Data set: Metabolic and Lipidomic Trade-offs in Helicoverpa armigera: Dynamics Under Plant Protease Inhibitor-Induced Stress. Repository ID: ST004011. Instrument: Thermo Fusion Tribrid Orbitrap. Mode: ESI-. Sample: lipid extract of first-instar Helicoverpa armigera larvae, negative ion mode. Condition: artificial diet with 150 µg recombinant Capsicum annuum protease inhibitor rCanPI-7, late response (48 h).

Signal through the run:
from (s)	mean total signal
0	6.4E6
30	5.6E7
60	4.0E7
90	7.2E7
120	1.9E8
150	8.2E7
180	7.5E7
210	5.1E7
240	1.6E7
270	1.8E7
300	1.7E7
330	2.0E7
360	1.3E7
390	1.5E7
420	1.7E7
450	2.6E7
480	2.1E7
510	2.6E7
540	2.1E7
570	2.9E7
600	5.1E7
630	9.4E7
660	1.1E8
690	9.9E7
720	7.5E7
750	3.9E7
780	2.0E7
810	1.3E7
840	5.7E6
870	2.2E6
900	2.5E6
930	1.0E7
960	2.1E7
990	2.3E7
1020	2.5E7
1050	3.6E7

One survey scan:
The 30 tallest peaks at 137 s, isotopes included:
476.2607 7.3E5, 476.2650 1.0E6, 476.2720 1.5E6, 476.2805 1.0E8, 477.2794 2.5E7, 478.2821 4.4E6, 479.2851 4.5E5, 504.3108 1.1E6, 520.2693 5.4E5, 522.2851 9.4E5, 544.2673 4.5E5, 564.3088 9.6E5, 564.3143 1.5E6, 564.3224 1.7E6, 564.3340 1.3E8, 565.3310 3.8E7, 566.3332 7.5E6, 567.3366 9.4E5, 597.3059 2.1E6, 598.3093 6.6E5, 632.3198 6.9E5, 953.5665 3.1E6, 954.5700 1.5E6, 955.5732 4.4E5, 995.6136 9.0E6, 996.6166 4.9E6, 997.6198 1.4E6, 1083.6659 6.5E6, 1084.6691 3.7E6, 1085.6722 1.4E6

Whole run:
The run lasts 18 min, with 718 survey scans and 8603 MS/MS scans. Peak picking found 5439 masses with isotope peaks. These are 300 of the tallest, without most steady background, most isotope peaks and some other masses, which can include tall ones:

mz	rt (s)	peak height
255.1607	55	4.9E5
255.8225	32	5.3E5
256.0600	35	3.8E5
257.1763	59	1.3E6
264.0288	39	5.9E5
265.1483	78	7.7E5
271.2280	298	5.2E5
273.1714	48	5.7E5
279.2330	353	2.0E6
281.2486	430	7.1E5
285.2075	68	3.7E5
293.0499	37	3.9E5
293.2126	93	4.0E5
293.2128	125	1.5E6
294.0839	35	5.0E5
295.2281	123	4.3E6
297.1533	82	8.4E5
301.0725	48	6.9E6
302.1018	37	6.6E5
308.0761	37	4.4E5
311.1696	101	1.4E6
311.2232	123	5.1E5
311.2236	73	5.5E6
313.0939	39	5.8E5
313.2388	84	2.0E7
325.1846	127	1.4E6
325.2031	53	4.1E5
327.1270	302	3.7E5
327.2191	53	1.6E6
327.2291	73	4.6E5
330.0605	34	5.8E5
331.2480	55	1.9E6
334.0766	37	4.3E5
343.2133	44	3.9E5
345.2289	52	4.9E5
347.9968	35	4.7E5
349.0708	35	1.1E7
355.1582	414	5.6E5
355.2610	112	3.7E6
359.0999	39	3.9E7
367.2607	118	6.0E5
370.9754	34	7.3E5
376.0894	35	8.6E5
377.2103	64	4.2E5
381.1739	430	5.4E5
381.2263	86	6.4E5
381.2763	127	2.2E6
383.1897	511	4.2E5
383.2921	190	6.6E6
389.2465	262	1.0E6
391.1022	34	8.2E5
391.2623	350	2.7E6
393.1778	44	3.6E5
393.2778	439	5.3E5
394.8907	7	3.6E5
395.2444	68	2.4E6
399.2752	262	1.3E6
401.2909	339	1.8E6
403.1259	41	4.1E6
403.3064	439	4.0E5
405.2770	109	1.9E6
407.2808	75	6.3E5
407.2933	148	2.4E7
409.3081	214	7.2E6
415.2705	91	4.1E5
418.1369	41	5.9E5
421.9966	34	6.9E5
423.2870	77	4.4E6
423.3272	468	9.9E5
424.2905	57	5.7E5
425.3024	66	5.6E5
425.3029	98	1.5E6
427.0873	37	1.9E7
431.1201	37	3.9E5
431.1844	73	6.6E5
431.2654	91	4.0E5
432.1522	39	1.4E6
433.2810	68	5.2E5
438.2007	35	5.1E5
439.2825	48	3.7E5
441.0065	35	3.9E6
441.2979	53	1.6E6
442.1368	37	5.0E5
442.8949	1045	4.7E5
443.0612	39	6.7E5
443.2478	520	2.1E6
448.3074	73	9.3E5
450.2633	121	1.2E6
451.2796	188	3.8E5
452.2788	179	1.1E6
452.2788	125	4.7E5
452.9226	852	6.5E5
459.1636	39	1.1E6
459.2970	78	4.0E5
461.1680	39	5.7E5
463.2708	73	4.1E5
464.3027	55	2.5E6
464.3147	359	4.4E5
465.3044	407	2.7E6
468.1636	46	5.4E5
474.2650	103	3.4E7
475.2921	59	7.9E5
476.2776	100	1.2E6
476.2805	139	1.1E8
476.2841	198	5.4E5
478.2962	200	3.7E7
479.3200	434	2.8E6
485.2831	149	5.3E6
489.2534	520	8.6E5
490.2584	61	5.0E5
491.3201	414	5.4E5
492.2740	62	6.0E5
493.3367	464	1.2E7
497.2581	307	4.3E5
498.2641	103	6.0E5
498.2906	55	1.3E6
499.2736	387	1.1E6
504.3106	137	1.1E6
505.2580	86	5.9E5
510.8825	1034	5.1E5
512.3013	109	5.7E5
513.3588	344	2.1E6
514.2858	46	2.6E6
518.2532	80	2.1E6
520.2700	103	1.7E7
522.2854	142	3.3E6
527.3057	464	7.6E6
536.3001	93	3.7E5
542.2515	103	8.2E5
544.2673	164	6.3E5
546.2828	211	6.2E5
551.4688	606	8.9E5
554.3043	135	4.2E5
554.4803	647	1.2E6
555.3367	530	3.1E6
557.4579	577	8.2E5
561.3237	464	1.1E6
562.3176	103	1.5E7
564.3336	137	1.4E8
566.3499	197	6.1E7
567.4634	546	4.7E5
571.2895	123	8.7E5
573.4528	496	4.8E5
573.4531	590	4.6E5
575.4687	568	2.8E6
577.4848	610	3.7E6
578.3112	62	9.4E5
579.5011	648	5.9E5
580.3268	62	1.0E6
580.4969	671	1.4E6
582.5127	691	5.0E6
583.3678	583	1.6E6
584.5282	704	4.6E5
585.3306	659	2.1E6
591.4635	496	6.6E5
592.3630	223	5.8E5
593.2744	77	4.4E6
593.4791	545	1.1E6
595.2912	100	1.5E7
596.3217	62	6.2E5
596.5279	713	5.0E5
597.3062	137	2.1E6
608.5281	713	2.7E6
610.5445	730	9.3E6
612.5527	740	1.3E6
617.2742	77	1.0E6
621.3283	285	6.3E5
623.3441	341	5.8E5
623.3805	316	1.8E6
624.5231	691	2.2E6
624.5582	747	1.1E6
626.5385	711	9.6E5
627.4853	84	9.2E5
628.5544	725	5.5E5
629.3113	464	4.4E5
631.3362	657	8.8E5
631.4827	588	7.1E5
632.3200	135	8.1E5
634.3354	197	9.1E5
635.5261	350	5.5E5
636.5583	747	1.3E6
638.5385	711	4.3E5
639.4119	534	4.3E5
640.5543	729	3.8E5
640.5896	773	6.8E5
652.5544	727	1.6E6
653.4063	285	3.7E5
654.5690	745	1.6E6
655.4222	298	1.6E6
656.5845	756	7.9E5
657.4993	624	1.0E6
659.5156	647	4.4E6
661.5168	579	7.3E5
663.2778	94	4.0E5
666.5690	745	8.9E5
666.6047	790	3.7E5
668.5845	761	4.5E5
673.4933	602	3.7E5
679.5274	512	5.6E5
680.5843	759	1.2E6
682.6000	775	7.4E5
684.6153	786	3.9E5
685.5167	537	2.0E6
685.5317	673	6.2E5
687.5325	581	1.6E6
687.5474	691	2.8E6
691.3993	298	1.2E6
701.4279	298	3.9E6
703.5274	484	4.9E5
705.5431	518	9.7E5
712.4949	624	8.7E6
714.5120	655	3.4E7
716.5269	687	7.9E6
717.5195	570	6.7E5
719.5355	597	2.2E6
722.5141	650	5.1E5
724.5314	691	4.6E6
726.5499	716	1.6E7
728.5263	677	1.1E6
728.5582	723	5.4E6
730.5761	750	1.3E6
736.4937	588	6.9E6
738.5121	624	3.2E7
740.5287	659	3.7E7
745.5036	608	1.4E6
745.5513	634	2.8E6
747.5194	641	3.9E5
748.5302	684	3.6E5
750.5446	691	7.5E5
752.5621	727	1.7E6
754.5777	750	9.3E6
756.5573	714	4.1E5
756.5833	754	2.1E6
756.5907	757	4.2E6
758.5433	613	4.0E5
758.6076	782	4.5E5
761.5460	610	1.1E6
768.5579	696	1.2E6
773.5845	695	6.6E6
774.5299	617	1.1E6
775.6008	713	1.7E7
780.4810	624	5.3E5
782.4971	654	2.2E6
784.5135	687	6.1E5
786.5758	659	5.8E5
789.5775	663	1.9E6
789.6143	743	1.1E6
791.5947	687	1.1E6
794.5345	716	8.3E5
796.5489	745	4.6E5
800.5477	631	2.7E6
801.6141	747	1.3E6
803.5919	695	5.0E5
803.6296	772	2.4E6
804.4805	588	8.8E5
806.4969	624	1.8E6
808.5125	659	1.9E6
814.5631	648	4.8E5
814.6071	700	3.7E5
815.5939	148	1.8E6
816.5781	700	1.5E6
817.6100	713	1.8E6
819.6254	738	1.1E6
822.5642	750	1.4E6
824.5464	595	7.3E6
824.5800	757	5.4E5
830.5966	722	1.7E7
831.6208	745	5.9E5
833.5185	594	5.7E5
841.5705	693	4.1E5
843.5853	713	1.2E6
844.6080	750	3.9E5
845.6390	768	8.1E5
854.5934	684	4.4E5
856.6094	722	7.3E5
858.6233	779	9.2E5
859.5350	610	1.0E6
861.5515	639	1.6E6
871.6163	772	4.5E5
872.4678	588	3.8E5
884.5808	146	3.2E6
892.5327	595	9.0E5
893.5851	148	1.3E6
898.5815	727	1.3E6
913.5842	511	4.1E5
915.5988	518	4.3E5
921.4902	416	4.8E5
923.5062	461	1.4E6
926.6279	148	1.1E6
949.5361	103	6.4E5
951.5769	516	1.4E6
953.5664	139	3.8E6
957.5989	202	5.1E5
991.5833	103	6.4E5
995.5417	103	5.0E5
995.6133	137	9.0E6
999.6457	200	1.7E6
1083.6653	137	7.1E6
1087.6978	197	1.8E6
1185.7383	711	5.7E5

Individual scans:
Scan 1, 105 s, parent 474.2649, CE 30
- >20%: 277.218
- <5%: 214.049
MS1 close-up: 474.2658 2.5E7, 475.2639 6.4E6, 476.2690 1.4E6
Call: Likely the lipid LPE 18:3 (C23H42NO7P, [M-H]-). (p = 0.87).
Assigned peaks:
277.218: C18H29O2- loss of C5H12NO5P

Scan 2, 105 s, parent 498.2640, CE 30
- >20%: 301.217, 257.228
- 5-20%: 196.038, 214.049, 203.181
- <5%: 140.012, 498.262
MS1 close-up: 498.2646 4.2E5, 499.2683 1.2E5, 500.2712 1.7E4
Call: Level 3: LPE 20:5 | C25H42NO7P | [M-H]-.
Assigned peaks:
498.262: C25H41NO7P- (precursor)
301.217: C20H29O2- loss of C5H12NO5P
257.228: C19H29-
214.049: C5H13NO6P-
203.181: C15H23-
196.038: C5H11NO5P-

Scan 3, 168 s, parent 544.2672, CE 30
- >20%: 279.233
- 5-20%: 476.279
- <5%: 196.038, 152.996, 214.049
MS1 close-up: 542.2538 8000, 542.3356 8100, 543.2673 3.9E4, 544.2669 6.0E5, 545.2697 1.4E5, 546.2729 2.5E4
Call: Likely the lipid LPE 18:2 (C23H44NO7P, [M-H+HCOONa]-). This ion alone may not settle the call. (p = 0.84).
Assigned peaks:
279.233: C18H31O2-

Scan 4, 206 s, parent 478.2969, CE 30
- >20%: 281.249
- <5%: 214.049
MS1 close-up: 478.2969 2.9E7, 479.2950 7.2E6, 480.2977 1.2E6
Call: A weak lead: LPE 18:1, C23H46NO7P, [M-H]-. (p = 0.56).
Assigned peaks:
281.249: C18H33O2- loss of C5H12NO5P

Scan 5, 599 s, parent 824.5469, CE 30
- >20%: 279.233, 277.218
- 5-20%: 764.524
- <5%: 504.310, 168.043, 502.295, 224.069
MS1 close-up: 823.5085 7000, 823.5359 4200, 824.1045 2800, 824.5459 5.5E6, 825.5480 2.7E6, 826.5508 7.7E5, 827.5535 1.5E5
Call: Fragments are those of a phosphatidylcholine. Mass fits PC 18:2_18:3, C44H78NO8P, as [M+HCOO]-.
Assigned peaks:
764.524: C43H75NO8P- loss of C2H4O2
279.233: C18H31O2-
277.218: C18H29O2-

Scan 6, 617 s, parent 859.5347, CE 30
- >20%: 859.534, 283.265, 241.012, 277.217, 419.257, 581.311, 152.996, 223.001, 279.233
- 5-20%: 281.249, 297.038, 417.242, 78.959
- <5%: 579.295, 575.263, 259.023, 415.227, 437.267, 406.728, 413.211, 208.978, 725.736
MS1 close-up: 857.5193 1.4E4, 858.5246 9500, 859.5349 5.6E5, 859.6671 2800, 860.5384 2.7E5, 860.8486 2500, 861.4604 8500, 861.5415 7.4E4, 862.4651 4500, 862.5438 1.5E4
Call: Level 3: PI 18:0_18:3 | C45H81O13P | [M-H]-.
Assigned peaks:
859.534: C45H80O13P- (precursor)
581.311: C27H50O11P-
579.295: C27H48O11P-
575.263: C27H44O11P-
297.038: C9H14O9P-
283.265: C18H35O2-
281.249: C18H33O2-
279.233: C18H31O2-
277.217: C18H29O2-
259.023: C6H12O9P-
241.012: C6H10O8P-
223.001: C6H8O7P-
152.996: C3H6O5P-
78.959: O3P-

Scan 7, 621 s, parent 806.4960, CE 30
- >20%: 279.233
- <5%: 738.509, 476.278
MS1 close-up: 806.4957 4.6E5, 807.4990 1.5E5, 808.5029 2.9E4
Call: [M-H+HCOONa]- of PE 36:4, C41H74NO8P. This ion alone may not settle the call. (p = 0.90).
Assigned peaks:
279.233: C18H31O2-

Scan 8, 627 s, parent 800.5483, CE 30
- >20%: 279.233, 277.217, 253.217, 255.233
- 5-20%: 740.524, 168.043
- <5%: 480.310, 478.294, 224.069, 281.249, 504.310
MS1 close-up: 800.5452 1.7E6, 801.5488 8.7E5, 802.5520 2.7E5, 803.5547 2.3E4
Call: [M+HCOO]- of PC 34:3, C42H78NO8P (rule-based lipid annotation).
Assigned peaks:
740.524: C41H75NO8P- loss of C2H4O2
480.310: C23H47NO7P-
279.233: C18H31O2-
277.217: C18H29O2-
255.233: C16H31O2-
253.217: C16H29O2-
168.043: C4H11NO4P-

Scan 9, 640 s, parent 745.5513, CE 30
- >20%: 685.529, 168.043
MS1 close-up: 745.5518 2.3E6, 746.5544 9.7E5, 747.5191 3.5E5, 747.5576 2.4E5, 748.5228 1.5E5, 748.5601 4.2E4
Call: [M+HCOO]- of SM 34:2;O2, C39H77N2O6P. (p = 0.95).
Assigned peaks:
685.529: C38H74N2O6P- loss of C2H4O2
168.043: C4H11NO4P-

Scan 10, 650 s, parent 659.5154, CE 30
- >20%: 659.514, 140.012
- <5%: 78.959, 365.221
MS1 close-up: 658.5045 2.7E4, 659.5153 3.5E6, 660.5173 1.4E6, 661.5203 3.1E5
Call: Likely the lipid PE-Cer 34:1;O2 (C36H73N2O6P, [M-H]-). (p = 0.84).
Assigned peaks:
659.514: C36H72N2O6P- (precursor)
140.012: C2H7NO4P-
78.959: O3P-

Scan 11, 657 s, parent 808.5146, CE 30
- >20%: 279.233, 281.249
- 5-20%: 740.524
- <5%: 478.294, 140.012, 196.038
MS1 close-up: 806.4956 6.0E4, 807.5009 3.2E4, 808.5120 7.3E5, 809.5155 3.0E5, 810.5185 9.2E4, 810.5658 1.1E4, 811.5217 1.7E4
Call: Likely the lipid PE 36:3 (C41H76NO8P, [M-H+HCOONa]-). This ion alone may not settle the call. (p = 0.89).
Assigned peaks:
281.249: C18H33O2-
279.233: C18H31O2-

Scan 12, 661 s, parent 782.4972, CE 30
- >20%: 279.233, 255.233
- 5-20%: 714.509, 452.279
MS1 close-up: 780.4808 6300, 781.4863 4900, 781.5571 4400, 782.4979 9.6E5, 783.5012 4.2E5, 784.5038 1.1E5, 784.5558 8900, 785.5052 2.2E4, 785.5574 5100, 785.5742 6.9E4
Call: Likely the lipid PE 34:2 (C39H74NO8P, [M-H+HCOONa]-). This ion alone may not settle the call. (p = 0.85).
Assigned peaks:
279.233: C18H31O2-
255.233: C16H31O2-

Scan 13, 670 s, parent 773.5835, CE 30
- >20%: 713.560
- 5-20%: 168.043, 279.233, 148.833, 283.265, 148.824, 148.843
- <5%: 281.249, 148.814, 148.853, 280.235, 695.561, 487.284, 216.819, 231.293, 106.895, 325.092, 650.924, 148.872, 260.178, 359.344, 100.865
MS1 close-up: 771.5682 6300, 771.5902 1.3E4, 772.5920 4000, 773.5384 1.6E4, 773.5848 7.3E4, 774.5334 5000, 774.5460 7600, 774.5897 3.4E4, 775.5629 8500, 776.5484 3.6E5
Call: sphingomyelin; SM 36:2;O2; C41H81N2O6P; [M+HCOO]-.
Assigned peaks:
713.560: C40H78N2O6P- loss of C2H4O2
283.265: C18H35O2-
281.249: C18H33O2-
279.233: C18H31O2-
168.043: C4H11NO4P-

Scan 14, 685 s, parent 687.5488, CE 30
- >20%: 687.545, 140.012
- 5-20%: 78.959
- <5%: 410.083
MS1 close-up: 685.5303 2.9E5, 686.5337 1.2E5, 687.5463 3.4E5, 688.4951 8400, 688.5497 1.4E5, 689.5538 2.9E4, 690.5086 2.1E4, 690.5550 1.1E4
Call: [M-H]- of PE-Cer 36:1;O2, C38H77N2O6P. (p = 0.95).
Assigned peaks:
687.545: C38H76N2O6P- (precursor)
140.012: C2H7NO4P-
78.959: O3P-

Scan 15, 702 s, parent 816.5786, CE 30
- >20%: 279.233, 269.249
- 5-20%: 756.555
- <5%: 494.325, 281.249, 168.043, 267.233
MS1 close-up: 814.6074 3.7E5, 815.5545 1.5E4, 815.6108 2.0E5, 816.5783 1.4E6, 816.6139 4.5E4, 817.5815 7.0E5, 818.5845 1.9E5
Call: Level 3: PC 17:0_18:2 | C43H82NO8P | [M+HCOO]-. Chain lengths come from the fragments; sn-positions and double-bond positions are open.
Assigned peaks:
756.555: C42H79NO8P- loss of C2H4O2
494.325: C24H49NO7P-
279.233: C18H31O2-
269.249: C17H33O2-

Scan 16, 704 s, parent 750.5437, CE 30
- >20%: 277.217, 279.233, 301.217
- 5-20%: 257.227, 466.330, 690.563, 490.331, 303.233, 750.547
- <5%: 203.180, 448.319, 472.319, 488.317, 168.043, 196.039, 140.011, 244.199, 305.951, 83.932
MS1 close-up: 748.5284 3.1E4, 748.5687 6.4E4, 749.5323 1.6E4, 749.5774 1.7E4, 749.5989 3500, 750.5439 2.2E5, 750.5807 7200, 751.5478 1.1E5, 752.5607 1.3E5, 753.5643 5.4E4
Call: This mass peaks at the same time as that of scan 14, and the two masses fit one molecule, C38H77N2O6P, as [M-H]- there and [M+NO3]- here. Without that clue: [M-H]- of PE O-38:5, C43H78NO7P. (p = 0.90).
Assigned peaks:
750.547: C43H77NO7P- (precursor)
490.331: C25H49NO6P-
488.317: C25H47NO6P-
472.319: C25H47NO5P-
466.330: C23H49NO6P-
448.319: C23H47NO5P-
303.233: C20H31O2-
301.217: C20H29O2-
279.233: C18H31O2-
277.217: C18H29O2-
257.227: C19H29-
203.180: C15H23-

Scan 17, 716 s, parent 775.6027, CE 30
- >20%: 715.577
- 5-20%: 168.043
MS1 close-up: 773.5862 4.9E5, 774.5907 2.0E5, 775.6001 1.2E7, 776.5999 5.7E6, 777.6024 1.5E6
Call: [M+HCOO]- of SM 36:1;O2, C41H83N2O6P. (p = 0.96).
Assigned peaks:
715.577: C40H80N2O6P- loss of C2H4O2
168.043: C4H11NO4P-

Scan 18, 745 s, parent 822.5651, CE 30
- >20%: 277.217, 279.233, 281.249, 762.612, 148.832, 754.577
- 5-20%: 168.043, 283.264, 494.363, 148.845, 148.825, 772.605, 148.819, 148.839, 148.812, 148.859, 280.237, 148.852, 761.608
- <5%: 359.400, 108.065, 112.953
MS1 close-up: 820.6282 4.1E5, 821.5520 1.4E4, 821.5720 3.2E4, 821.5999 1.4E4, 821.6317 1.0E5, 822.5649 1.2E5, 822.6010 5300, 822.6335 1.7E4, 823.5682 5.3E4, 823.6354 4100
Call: Likely the lipid PE O-38:3 (C43H82NO7P, [M-H+HCOONa]-). This ion alone may not settle the call. (p = 0.89).
Assigned peaks:
283.264: C18H35O2-
281.249: C18H33O2-
279.233: C18H31O2-
277.217: C18H29O2-

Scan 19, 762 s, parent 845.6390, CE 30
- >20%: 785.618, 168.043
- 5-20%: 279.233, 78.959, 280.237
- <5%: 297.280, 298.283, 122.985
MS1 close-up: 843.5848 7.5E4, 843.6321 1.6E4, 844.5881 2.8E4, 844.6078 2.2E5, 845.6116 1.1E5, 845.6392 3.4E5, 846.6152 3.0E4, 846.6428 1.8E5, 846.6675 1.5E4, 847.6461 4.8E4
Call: A weak lead: SM 40:2;O3, C45H89N2O7P, [M+HCOO]-. (p = 0.83).
Assigned peaks:
785.618: C44H86N2O7P- loss of C2H4O2
279.233: C18H31O2-
168.043: C4H11NO4P-
78.959: O3P-

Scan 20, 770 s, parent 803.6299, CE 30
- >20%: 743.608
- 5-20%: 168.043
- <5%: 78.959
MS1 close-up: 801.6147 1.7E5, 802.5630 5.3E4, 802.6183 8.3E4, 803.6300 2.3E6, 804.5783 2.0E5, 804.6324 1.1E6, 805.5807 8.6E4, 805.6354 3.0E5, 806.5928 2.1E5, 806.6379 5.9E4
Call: [M+HCOO]- of SM 38:1;O2, C43H87N2O6P. (p = 0.99).
Assigned peaks:
743.608: C42H84N2O6P- loss of C2H4O2
168.043: C4H11NO4P-

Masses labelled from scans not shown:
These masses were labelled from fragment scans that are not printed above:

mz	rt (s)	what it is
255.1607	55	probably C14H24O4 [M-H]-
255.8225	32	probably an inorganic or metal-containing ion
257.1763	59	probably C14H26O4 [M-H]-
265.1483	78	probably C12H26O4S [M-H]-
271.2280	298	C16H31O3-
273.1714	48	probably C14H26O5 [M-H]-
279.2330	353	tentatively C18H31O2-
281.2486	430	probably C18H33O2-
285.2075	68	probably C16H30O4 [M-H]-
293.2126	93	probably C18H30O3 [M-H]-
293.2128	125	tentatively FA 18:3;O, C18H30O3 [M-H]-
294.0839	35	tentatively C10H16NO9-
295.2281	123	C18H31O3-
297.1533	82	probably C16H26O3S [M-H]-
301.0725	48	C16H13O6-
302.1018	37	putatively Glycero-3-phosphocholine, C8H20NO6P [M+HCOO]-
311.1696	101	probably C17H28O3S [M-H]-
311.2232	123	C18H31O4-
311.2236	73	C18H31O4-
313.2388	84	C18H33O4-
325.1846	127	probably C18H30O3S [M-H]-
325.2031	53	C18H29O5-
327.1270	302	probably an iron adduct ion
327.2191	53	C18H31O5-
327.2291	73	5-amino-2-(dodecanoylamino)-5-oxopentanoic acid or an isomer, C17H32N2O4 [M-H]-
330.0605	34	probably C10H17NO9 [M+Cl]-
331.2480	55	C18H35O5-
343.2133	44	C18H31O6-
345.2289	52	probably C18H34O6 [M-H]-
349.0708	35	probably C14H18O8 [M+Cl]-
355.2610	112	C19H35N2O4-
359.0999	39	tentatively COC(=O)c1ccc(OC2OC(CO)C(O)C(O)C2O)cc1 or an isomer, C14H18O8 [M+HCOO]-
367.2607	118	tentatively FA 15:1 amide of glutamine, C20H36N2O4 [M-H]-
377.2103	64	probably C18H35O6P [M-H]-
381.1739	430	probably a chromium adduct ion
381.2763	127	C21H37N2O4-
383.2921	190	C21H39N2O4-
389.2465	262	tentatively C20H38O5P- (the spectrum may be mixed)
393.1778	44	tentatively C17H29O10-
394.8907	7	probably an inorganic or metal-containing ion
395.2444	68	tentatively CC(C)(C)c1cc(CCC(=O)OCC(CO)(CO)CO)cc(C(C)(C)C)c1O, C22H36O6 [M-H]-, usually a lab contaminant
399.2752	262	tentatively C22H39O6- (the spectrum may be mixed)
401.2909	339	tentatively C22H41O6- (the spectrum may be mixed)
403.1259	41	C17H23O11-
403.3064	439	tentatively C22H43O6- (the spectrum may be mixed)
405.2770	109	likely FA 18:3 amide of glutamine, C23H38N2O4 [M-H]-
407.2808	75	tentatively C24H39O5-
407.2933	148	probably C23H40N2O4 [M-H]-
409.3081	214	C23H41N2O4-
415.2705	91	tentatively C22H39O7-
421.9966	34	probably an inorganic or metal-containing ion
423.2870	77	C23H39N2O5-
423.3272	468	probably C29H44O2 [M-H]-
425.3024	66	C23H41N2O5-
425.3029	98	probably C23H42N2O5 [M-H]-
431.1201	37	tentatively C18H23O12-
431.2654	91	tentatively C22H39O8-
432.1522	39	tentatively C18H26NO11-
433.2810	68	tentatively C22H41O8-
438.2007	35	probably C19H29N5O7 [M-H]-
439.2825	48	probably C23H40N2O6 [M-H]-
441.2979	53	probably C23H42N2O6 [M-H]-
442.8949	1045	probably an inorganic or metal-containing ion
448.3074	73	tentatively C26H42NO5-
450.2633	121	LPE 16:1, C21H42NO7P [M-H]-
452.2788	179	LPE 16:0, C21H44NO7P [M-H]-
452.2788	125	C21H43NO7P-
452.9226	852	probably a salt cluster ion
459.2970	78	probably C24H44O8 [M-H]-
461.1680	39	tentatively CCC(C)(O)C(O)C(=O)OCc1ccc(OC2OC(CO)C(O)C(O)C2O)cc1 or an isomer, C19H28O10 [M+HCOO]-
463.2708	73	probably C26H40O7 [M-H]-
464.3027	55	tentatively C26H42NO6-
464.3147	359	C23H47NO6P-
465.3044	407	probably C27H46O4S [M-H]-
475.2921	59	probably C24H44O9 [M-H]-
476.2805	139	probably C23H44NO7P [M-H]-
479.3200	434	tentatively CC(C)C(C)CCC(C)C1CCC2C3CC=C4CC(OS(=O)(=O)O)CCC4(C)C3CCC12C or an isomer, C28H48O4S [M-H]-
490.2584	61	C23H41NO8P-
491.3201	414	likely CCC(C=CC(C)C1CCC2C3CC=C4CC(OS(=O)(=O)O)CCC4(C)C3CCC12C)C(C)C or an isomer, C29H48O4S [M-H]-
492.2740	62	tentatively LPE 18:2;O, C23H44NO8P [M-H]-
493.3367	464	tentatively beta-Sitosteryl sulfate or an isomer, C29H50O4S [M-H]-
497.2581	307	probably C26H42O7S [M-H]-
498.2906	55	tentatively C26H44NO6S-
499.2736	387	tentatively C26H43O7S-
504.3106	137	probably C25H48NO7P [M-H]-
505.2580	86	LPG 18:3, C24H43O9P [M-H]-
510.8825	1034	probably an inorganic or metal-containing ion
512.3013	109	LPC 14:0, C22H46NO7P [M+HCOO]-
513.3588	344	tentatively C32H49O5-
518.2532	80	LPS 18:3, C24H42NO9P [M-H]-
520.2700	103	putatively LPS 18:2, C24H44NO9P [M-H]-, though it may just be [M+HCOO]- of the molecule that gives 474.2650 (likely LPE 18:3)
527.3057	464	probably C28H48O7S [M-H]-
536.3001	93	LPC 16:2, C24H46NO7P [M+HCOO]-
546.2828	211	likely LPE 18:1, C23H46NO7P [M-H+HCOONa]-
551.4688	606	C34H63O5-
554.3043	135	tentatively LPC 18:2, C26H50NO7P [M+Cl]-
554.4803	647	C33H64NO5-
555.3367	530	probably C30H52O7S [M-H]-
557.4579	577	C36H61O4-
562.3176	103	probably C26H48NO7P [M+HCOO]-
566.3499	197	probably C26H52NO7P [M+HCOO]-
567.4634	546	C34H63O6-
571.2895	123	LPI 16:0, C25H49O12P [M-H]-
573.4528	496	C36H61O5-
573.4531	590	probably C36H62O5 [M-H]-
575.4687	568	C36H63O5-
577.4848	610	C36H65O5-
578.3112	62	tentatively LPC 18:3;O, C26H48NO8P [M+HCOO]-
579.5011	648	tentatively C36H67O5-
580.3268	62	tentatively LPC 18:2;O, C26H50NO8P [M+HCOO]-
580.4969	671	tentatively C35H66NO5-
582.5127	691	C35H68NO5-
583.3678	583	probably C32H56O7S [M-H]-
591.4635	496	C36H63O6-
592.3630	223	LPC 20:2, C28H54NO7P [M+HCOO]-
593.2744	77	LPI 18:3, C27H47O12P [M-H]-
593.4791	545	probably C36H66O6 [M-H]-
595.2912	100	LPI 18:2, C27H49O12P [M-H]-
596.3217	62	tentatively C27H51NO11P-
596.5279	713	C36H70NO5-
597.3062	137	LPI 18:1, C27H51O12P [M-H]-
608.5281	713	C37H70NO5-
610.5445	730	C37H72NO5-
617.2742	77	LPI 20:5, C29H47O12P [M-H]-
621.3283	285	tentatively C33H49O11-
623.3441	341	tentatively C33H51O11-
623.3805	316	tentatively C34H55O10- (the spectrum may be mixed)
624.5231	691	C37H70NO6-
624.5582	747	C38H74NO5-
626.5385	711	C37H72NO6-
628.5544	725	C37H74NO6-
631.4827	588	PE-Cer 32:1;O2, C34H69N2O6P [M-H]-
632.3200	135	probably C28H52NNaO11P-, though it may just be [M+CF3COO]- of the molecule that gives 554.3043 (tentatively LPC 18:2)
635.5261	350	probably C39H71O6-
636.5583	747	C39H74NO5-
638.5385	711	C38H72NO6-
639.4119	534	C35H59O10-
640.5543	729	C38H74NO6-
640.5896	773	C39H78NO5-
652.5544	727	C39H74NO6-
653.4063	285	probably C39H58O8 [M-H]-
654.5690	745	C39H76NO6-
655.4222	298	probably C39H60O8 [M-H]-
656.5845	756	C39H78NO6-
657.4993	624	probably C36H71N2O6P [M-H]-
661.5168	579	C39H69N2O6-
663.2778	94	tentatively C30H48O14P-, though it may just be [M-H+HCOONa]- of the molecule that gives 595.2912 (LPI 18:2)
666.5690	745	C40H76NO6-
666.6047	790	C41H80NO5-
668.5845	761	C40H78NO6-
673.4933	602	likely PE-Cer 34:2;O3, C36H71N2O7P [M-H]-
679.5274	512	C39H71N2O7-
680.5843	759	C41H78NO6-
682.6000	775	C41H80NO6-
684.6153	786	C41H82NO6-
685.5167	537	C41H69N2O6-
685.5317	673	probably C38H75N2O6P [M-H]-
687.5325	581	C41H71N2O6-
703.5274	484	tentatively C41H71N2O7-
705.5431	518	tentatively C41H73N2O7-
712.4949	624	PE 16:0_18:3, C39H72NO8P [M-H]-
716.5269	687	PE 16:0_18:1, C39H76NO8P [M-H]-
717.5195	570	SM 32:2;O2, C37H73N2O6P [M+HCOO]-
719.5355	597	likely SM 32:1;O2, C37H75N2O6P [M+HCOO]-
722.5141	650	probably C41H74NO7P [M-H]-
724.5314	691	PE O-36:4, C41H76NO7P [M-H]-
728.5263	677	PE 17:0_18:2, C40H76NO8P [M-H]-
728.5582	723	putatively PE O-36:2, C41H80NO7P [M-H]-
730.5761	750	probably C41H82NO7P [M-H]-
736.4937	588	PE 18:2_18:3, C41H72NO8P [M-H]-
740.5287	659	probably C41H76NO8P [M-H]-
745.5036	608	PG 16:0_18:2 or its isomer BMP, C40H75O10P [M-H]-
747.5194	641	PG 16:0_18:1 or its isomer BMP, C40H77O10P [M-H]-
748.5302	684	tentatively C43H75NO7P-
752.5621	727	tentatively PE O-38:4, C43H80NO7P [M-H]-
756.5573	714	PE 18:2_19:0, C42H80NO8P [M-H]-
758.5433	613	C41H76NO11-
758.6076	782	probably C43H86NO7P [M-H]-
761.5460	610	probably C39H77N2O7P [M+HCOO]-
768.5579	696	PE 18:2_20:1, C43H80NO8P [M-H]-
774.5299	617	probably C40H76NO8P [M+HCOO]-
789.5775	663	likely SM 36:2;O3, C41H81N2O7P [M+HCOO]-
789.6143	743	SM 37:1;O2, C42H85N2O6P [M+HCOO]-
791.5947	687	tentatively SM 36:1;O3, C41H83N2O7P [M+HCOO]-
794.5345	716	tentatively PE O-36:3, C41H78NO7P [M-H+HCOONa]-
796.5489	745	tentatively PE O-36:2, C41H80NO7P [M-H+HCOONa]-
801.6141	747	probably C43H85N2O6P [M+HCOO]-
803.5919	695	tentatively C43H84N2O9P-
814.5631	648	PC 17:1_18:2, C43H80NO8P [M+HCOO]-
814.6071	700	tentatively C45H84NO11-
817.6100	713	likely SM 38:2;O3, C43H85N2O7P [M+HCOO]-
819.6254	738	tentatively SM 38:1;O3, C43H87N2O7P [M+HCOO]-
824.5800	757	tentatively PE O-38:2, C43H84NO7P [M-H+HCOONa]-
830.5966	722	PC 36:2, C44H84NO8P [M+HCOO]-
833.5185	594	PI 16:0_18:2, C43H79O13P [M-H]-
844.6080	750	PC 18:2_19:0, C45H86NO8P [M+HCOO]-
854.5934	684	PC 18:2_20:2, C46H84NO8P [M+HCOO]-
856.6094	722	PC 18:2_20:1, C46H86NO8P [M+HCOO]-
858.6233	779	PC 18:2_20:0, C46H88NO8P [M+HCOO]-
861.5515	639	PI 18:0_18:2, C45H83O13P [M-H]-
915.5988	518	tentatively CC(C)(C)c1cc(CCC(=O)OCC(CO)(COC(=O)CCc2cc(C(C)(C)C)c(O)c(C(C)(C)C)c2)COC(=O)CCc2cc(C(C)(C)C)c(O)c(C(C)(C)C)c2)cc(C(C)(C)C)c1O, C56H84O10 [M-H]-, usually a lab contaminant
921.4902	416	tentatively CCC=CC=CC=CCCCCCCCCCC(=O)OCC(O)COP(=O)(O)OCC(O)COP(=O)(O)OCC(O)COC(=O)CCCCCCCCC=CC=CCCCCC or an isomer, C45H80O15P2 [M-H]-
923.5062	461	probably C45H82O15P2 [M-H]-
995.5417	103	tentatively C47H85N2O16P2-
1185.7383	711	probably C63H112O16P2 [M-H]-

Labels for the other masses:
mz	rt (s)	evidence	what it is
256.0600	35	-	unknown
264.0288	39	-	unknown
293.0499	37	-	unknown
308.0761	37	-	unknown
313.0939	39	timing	probably [M-H]- of the molecule that gives 359.0999 (tentatively COC(=O)c1ccc(OC2OC(CO)C(O)C(O)C2O)cc1 or an isomer)
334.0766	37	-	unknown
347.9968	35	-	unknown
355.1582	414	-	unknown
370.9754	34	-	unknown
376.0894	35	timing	probably [M+NO3]- of the molecule that gives 349.0708 (C14H18O8)
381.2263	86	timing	probably [M-H+HCOONa]- of the molecule that gives 313.2388 (C18H34O4)
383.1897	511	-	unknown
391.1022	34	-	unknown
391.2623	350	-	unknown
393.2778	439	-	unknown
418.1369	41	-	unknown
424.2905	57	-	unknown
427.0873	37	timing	probably [M+HCOO+HCOONa]- of the molecule that gives 359.0999 (tentatively COC(=O)c1ccc(OC2OC(CO)C(O)C(O)C2O)cc1 or an isomer)
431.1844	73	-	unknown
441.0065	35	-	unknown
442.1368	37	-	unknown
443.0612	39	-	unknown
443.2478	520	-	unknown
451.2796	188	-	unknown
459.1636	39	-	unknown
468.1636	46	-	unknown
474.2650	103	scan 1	likely LPE 18:3, C23H42NO7P [M-H]-
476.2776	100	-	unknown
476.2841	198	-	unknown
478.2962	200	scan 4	tentatively LPE 18:1, C23H46NO7P [M-H]-
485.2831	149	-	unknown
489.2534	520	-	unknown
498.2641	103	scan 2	LPE 20:5, C25H42NO7P [M-H]-
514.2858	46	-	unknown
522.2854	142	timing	probably [M+HCOO]- of the molecule that gives 476.2805 (C23H44NO7P)
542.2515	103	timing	probably [M-H+HCOONa]- of the molecule that gives 474.2650 (likely LPE 18:3)
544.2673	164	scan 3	likely LPE 18:2, C23H44NO7P [M-H+HCOONa]-
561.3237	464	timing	probably [M-H+HCOONa]- of the molecule that gives 493.3367 (tentatively beta-Sitosteryl sulfate or an isomer)
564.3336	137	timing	probably [M+HCOO]- of the molecule that gives 554.3043 (tentatively LPC 18:2)
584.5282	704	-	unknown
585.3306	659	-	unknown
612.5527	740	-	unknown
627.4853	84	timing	probably [2M-H]- of the molecule that gives 313.2388 (C18H34O4)
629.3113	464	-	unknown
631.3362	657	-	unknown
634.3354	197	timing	probably [M+HCOO+HCOONa]- of the molecule that gives 566.3499 (C26H52NO7P)
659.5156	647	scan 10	likely PE-Cer 34:1;O2, C36H73N2O6P [M-H]-
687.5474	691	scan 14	PE-Cer 36:1;O2, C38H77N2O6P [M-H]-
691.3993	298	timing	probably [M+Cl]- of the molecule that gives 655.4222 (C39H60O8)
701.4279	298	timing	probably [M+HCOO]- of the molecule that gives 655.4222 (C39H60O8)
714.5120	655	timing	probably [M-H]- of the molecule that gives 782.4971 (likely PE 34:2)
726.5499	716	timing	probably [M-H]- of the molecule that gives 794.5345 (tentatively PE O-36:3)
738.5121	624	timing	probably [M-H]- of the molecule that gives 806.4969 (likely PE 36:4)
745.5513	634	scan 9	SM 34:2;O2, C39H77N2O6P [M+HCOO]-
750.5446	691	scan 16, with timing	PE O-38:5, C43H78NO7P [M-H]-, though it may just be [M+NO3]- of the molecule that gives 687.5474 (PE-Cer 36:1;O2)
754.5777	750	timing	probably [M-H]- of the molecule that gives 822.5642 (likely PE O-38:3)
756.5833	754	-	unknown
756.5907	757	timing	probably [M-H]- of the molecule that gives 824.5800 (tentatively PE O-38:2)
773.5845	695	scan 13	SM 36:2;O2, C41H81N2O6P [M+HCOO]-
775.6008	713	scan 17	SM 36:1;O2, C41H83N2O6P [M+HCOO]-
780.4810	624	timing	probably [M-H+HCOONa]- of the molecule that gives 712.4949 (PE 16:0_18:3)
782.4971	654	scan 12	likely PE 34:2, C39H74NO8P [M-H+HCOONa]-
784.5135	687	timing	probably [M-H+HCOONa]- of the molecule that gives 716.5269 (PE 16:0_18:1)
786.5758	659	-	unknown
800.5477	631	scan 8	PC 34:3, C42H78NO8P [M+HCOO]-
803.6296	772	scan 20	SM 38:1;O2, C43H87N2O6P [M+HCOO]-
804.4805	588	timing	probably [M-H+HCOONa]- of the molecule that gives 736.4937 (PE 18:2_18:3)
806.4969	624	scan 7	likely PE 36:4, C41H74NO8P [M-H+HCOONa]-
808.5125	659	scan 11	likely PE 36:3, C41H76NO8P [M-H+HCOONa]-
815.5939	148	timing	probably [2M-H]- of the molecule that gives 407.2933 (C23H40N2O4)
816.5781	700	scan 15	PC 17:0_18:2, C43H82NO8P [M+HCOO]-
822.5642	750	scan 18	likely PE O-38:3, C43H82NO7P [M-H+HCOONa]-
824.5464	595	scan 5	PC 18:2_18:3, C44H78NO8P [M+HCOO]-
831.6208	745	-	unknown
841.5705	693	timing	probably [M+HCOO+HCOONa]- of the molecule that gives 773.5845 (SM 36:2;O2)
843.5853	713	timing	probably [M+HCOO+HCOONa]- of the molecule that gives 775.6008 (SM 36:1;O2)
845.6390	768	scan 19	tentatively SM 40:2;O3, C45H89N2O7P [M+HCOO]-
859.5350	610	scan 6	PI 18:0_18:3, C45H81O13P [M-H]-
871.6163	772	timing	probably [M+HCOO+HCOONa]- of the molecule that gives 803.6296 (SM 38:1;O2)
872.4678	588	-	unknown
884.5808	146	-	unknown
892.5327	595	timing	probably [M+HCOO+HCOONa]- of the molecule that gives 824.5464 (PC 18:2_18:3)
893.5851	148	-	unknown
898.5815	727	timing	probably [M+HCOO+HCOONa]- of the molecule that gives 830.5966 (PC 36:2)
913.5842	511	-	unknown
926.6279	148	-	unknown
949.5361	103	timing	probably [2M-H]- of the molecule that gives 474.2650 (likely LPE 18:3)
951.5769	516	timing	probably [M+Cl]- of the molecule that gives 915.5988 (C56H84O10), usually a lab contaminant
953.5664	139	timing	probably [2M-H]- of the molecule that gives 476.2805 (C23H44NO7P)
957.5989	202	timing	probably [2M-H]- of the molecule that gives 478.2962 (tentatively LPE 18:1)
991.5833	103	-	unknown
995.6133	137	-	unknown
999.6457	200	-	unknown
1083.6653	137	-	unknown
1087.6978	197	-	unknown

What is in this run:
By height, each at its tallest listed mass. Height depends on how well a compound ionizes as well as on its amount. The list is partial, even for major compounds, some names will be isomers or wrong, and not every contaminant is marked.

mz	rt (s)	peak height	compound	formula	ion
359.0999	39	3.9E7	tentatively COC(=O)c1ccc(OC2OC(CO)C(O)C(O)C2O)cc1 or an isomer	C14H18O8	[M+HCOO]-
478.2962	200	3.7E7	tentatively LPE 18:1	C23H46NO7P	[M-H]-
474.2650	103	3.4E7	likely LPE 18:3	C23H42NO7P	[M-H]-
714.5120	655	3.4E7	likely PE 34:2	C39H74NO8P	probably [M-H]-
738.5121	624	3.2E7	likely PE 36:4	C41H74NO8P	probably [M-H]-
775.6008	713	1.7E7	SM 36:1;O2	C41H83N2O6P	[M+HCOO]-
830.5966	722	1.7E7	PC 36:2	C44H84NO8P	[M+HCOO]-
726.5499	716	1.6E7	tentatively PE O-36:3	C41H78NO7P	probably [M-H]-
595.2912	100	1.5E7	LPI 18:2	C27H49O12P	[M-H]-
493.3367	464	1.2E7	tentatively beta-Sitosteryl sulfate or an isomer	C29H50O4S	[M-H]-
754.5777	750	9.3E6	likely PE O-38:3	C43H82NO7P	probably [M-H]-
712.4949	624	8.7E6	PE 16:0_18:3	C39H72NO8P	[M-H]-
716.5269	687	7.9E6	PE 16:0_18:1	C39H76NO8P	[M-H]-
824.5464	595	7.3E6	PC 18:2_18:3	C44H78NO8P	[M+HCOO]-
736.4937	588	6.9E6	PE 18:2_18:3	C41H72NO8P	[M-H]-
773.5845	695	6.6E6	SM 36:2;O2	C41H81N2O6P	[M+HCOO]-
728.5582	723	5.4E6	putatively PE O-36:2	C41H80NO7P	[M-H]-
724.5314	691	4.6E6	PE O-36:4	C41H76NO7P	[M-H]-
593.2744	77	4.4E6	LPI 18:3	C27H47O12P	[M-H]-
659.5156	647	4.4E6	likely PE-Cer 34:1;O2	C36H73N2O6P	[M-H]-
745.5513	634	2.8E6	SM 34:2;O2	C39H77N2O6P	[M+HCOO]-
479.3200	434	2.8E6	tentatively CC(C)C(C)CCC(C)C1CCC2C3CC=C4CC(OS(=O)(=O)O)CCC4(C)C3CCC12C or an isomer	C28H48O4S	[M-H]-
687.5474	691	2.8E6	PE-Cer 36:1;O2	C38H77N2O6P	[M-H]-
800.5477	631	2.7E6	PC 34:3	C42H78NO8P	[M+HCOO]-
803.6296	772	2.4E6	SM 38:1;O2	C43H87N2O6P	[M+HCOO]-
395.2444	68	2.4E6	tentatively CC(C)(C)c1cc(CCC(=O)OCC(CO)(CO)CO)cc(C(C)(C)C)c1O, usually a lab contaminant	C22H36O6	[M-H]-
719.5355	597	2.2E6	likely SM 32:1;O2	C37H75N2O6P	[M+HCOO]-
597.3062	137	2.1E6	LPI 18:1	C27H51O12P	[M-H]-
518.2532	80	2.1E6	LPS 18:3	C24H42NO9P	[M-H]-
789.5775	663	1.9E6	likely SM 36:2;O3	C41H81N2O7P	[M+HCOO]-
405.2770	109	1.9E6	likely FA 18:3 amide of glutamine	C23H38N2O4	[M-H]-
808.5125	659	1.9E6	likely PE 36:3	C41H76NO8P	[M-H+HCOONa]-
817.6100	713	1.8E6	likely SM 38:2;O3	C43H85N2O7P	[M+HCOO]-
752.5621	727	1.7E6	tentatively PE O-38:4	C43H80NO7P	[M-H]-
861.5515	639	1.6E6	PI 18:0_18:2	C45H83O13P	[M-H]-
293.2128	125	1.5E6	tentatively FA 18:3;O	C18H30O3	[M-H]-
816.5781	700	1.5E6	PC 17:0_18:2	C43H82NO8P	[M+HCOO]-
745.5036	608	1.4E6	PG 16:0_18:2 or its isomer BMP	C40H75O10P	[M-H]-
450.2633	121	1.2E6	LPE 16:1	C21H42NO7P	[M-H]-
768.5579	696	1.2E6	PE 18:2_20:1	C43H80NO8P	[M-H]-
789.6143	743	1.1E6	SM 37:1;O2	C42H85N2O6P	[M+HCOO]-
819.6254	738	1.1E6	tentatively SM 38:1;O3	C43H87N2O7P	[M+HCOO]-
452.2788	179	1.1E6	LPE 16:0	C21H44NO7P	[M-H]-
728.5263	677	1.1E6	PE 17:0_18:2	C40H76NO8P	[M-H]-
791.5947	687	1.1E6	tentatively SM 36:1;O3	C41H83N2O7P	[M+HCOO]-
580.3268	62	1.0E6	tentatively LPC 18:2;O	C26H50NO8P	[M+HCOO]-
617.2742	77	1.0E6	LPI 20:5	C29H47O12P	[M-H]-
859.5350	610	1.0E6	PI 18:0_18:3	C45H81O13P	[M-H]-
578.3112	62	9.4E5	tentatively LPC 18:3;O	C26H48NO8P	[M+HCOO]-
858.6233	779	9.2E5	PC 18:2_20:0	C46H88NO8P	[M+HCOO]-
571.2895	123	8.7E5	LPI 16:0	C25H49O12P	[M-H]-
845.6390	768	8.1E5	tentatively SM 40:2;O3	C45H89N2O7P	[M+HCOO]-
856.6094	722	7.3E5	PC 18:2_20:1	C46H86NO8P	[M+HCOO]-
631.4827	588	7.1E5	PE-Cer 32:1;O2	C34H69N2O6P	[M-H]-
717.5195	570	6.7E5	SM 32:2;O2	C37H73N2O6P	[M+HCOO]-
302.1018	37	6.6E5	putatively Glycero-3-phosphocholine	C8H20NO6P	[M+HCOO]-
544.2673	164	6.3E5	likely LPE 18:2	C23H44NO7P	[M-H+HCOONa]-
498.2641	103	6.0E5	LPE 20:5	C25H42NO7P	[M-H]-
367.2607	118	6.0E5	tentatively FA 15:1 amide of glutamine	C20H36N2O4	[M-H]-
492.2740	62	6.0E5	tentatively LPE 18:2;O	C23H44NO8P	[M-H]-
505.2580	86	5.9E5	LPG 18:3	C24H43O9P	[M-H]-
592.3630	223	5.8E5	LPC 20:2	C28H54NO7P	[M+HCOO]-
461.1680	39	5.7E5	tentatively CCC(C)(O)C(O)C(=O)OCc1ccc(OC2OC(CO)C(O)C(O)C2O)cc1 or an isomer	C19H28O10	[M+HCOO]-
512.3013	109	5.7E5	LPC 14:0	C22H46NO7P	[M+HCOO]-
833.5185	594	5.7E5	PI 16:0_18:2	C43H79O13P	[M-H]-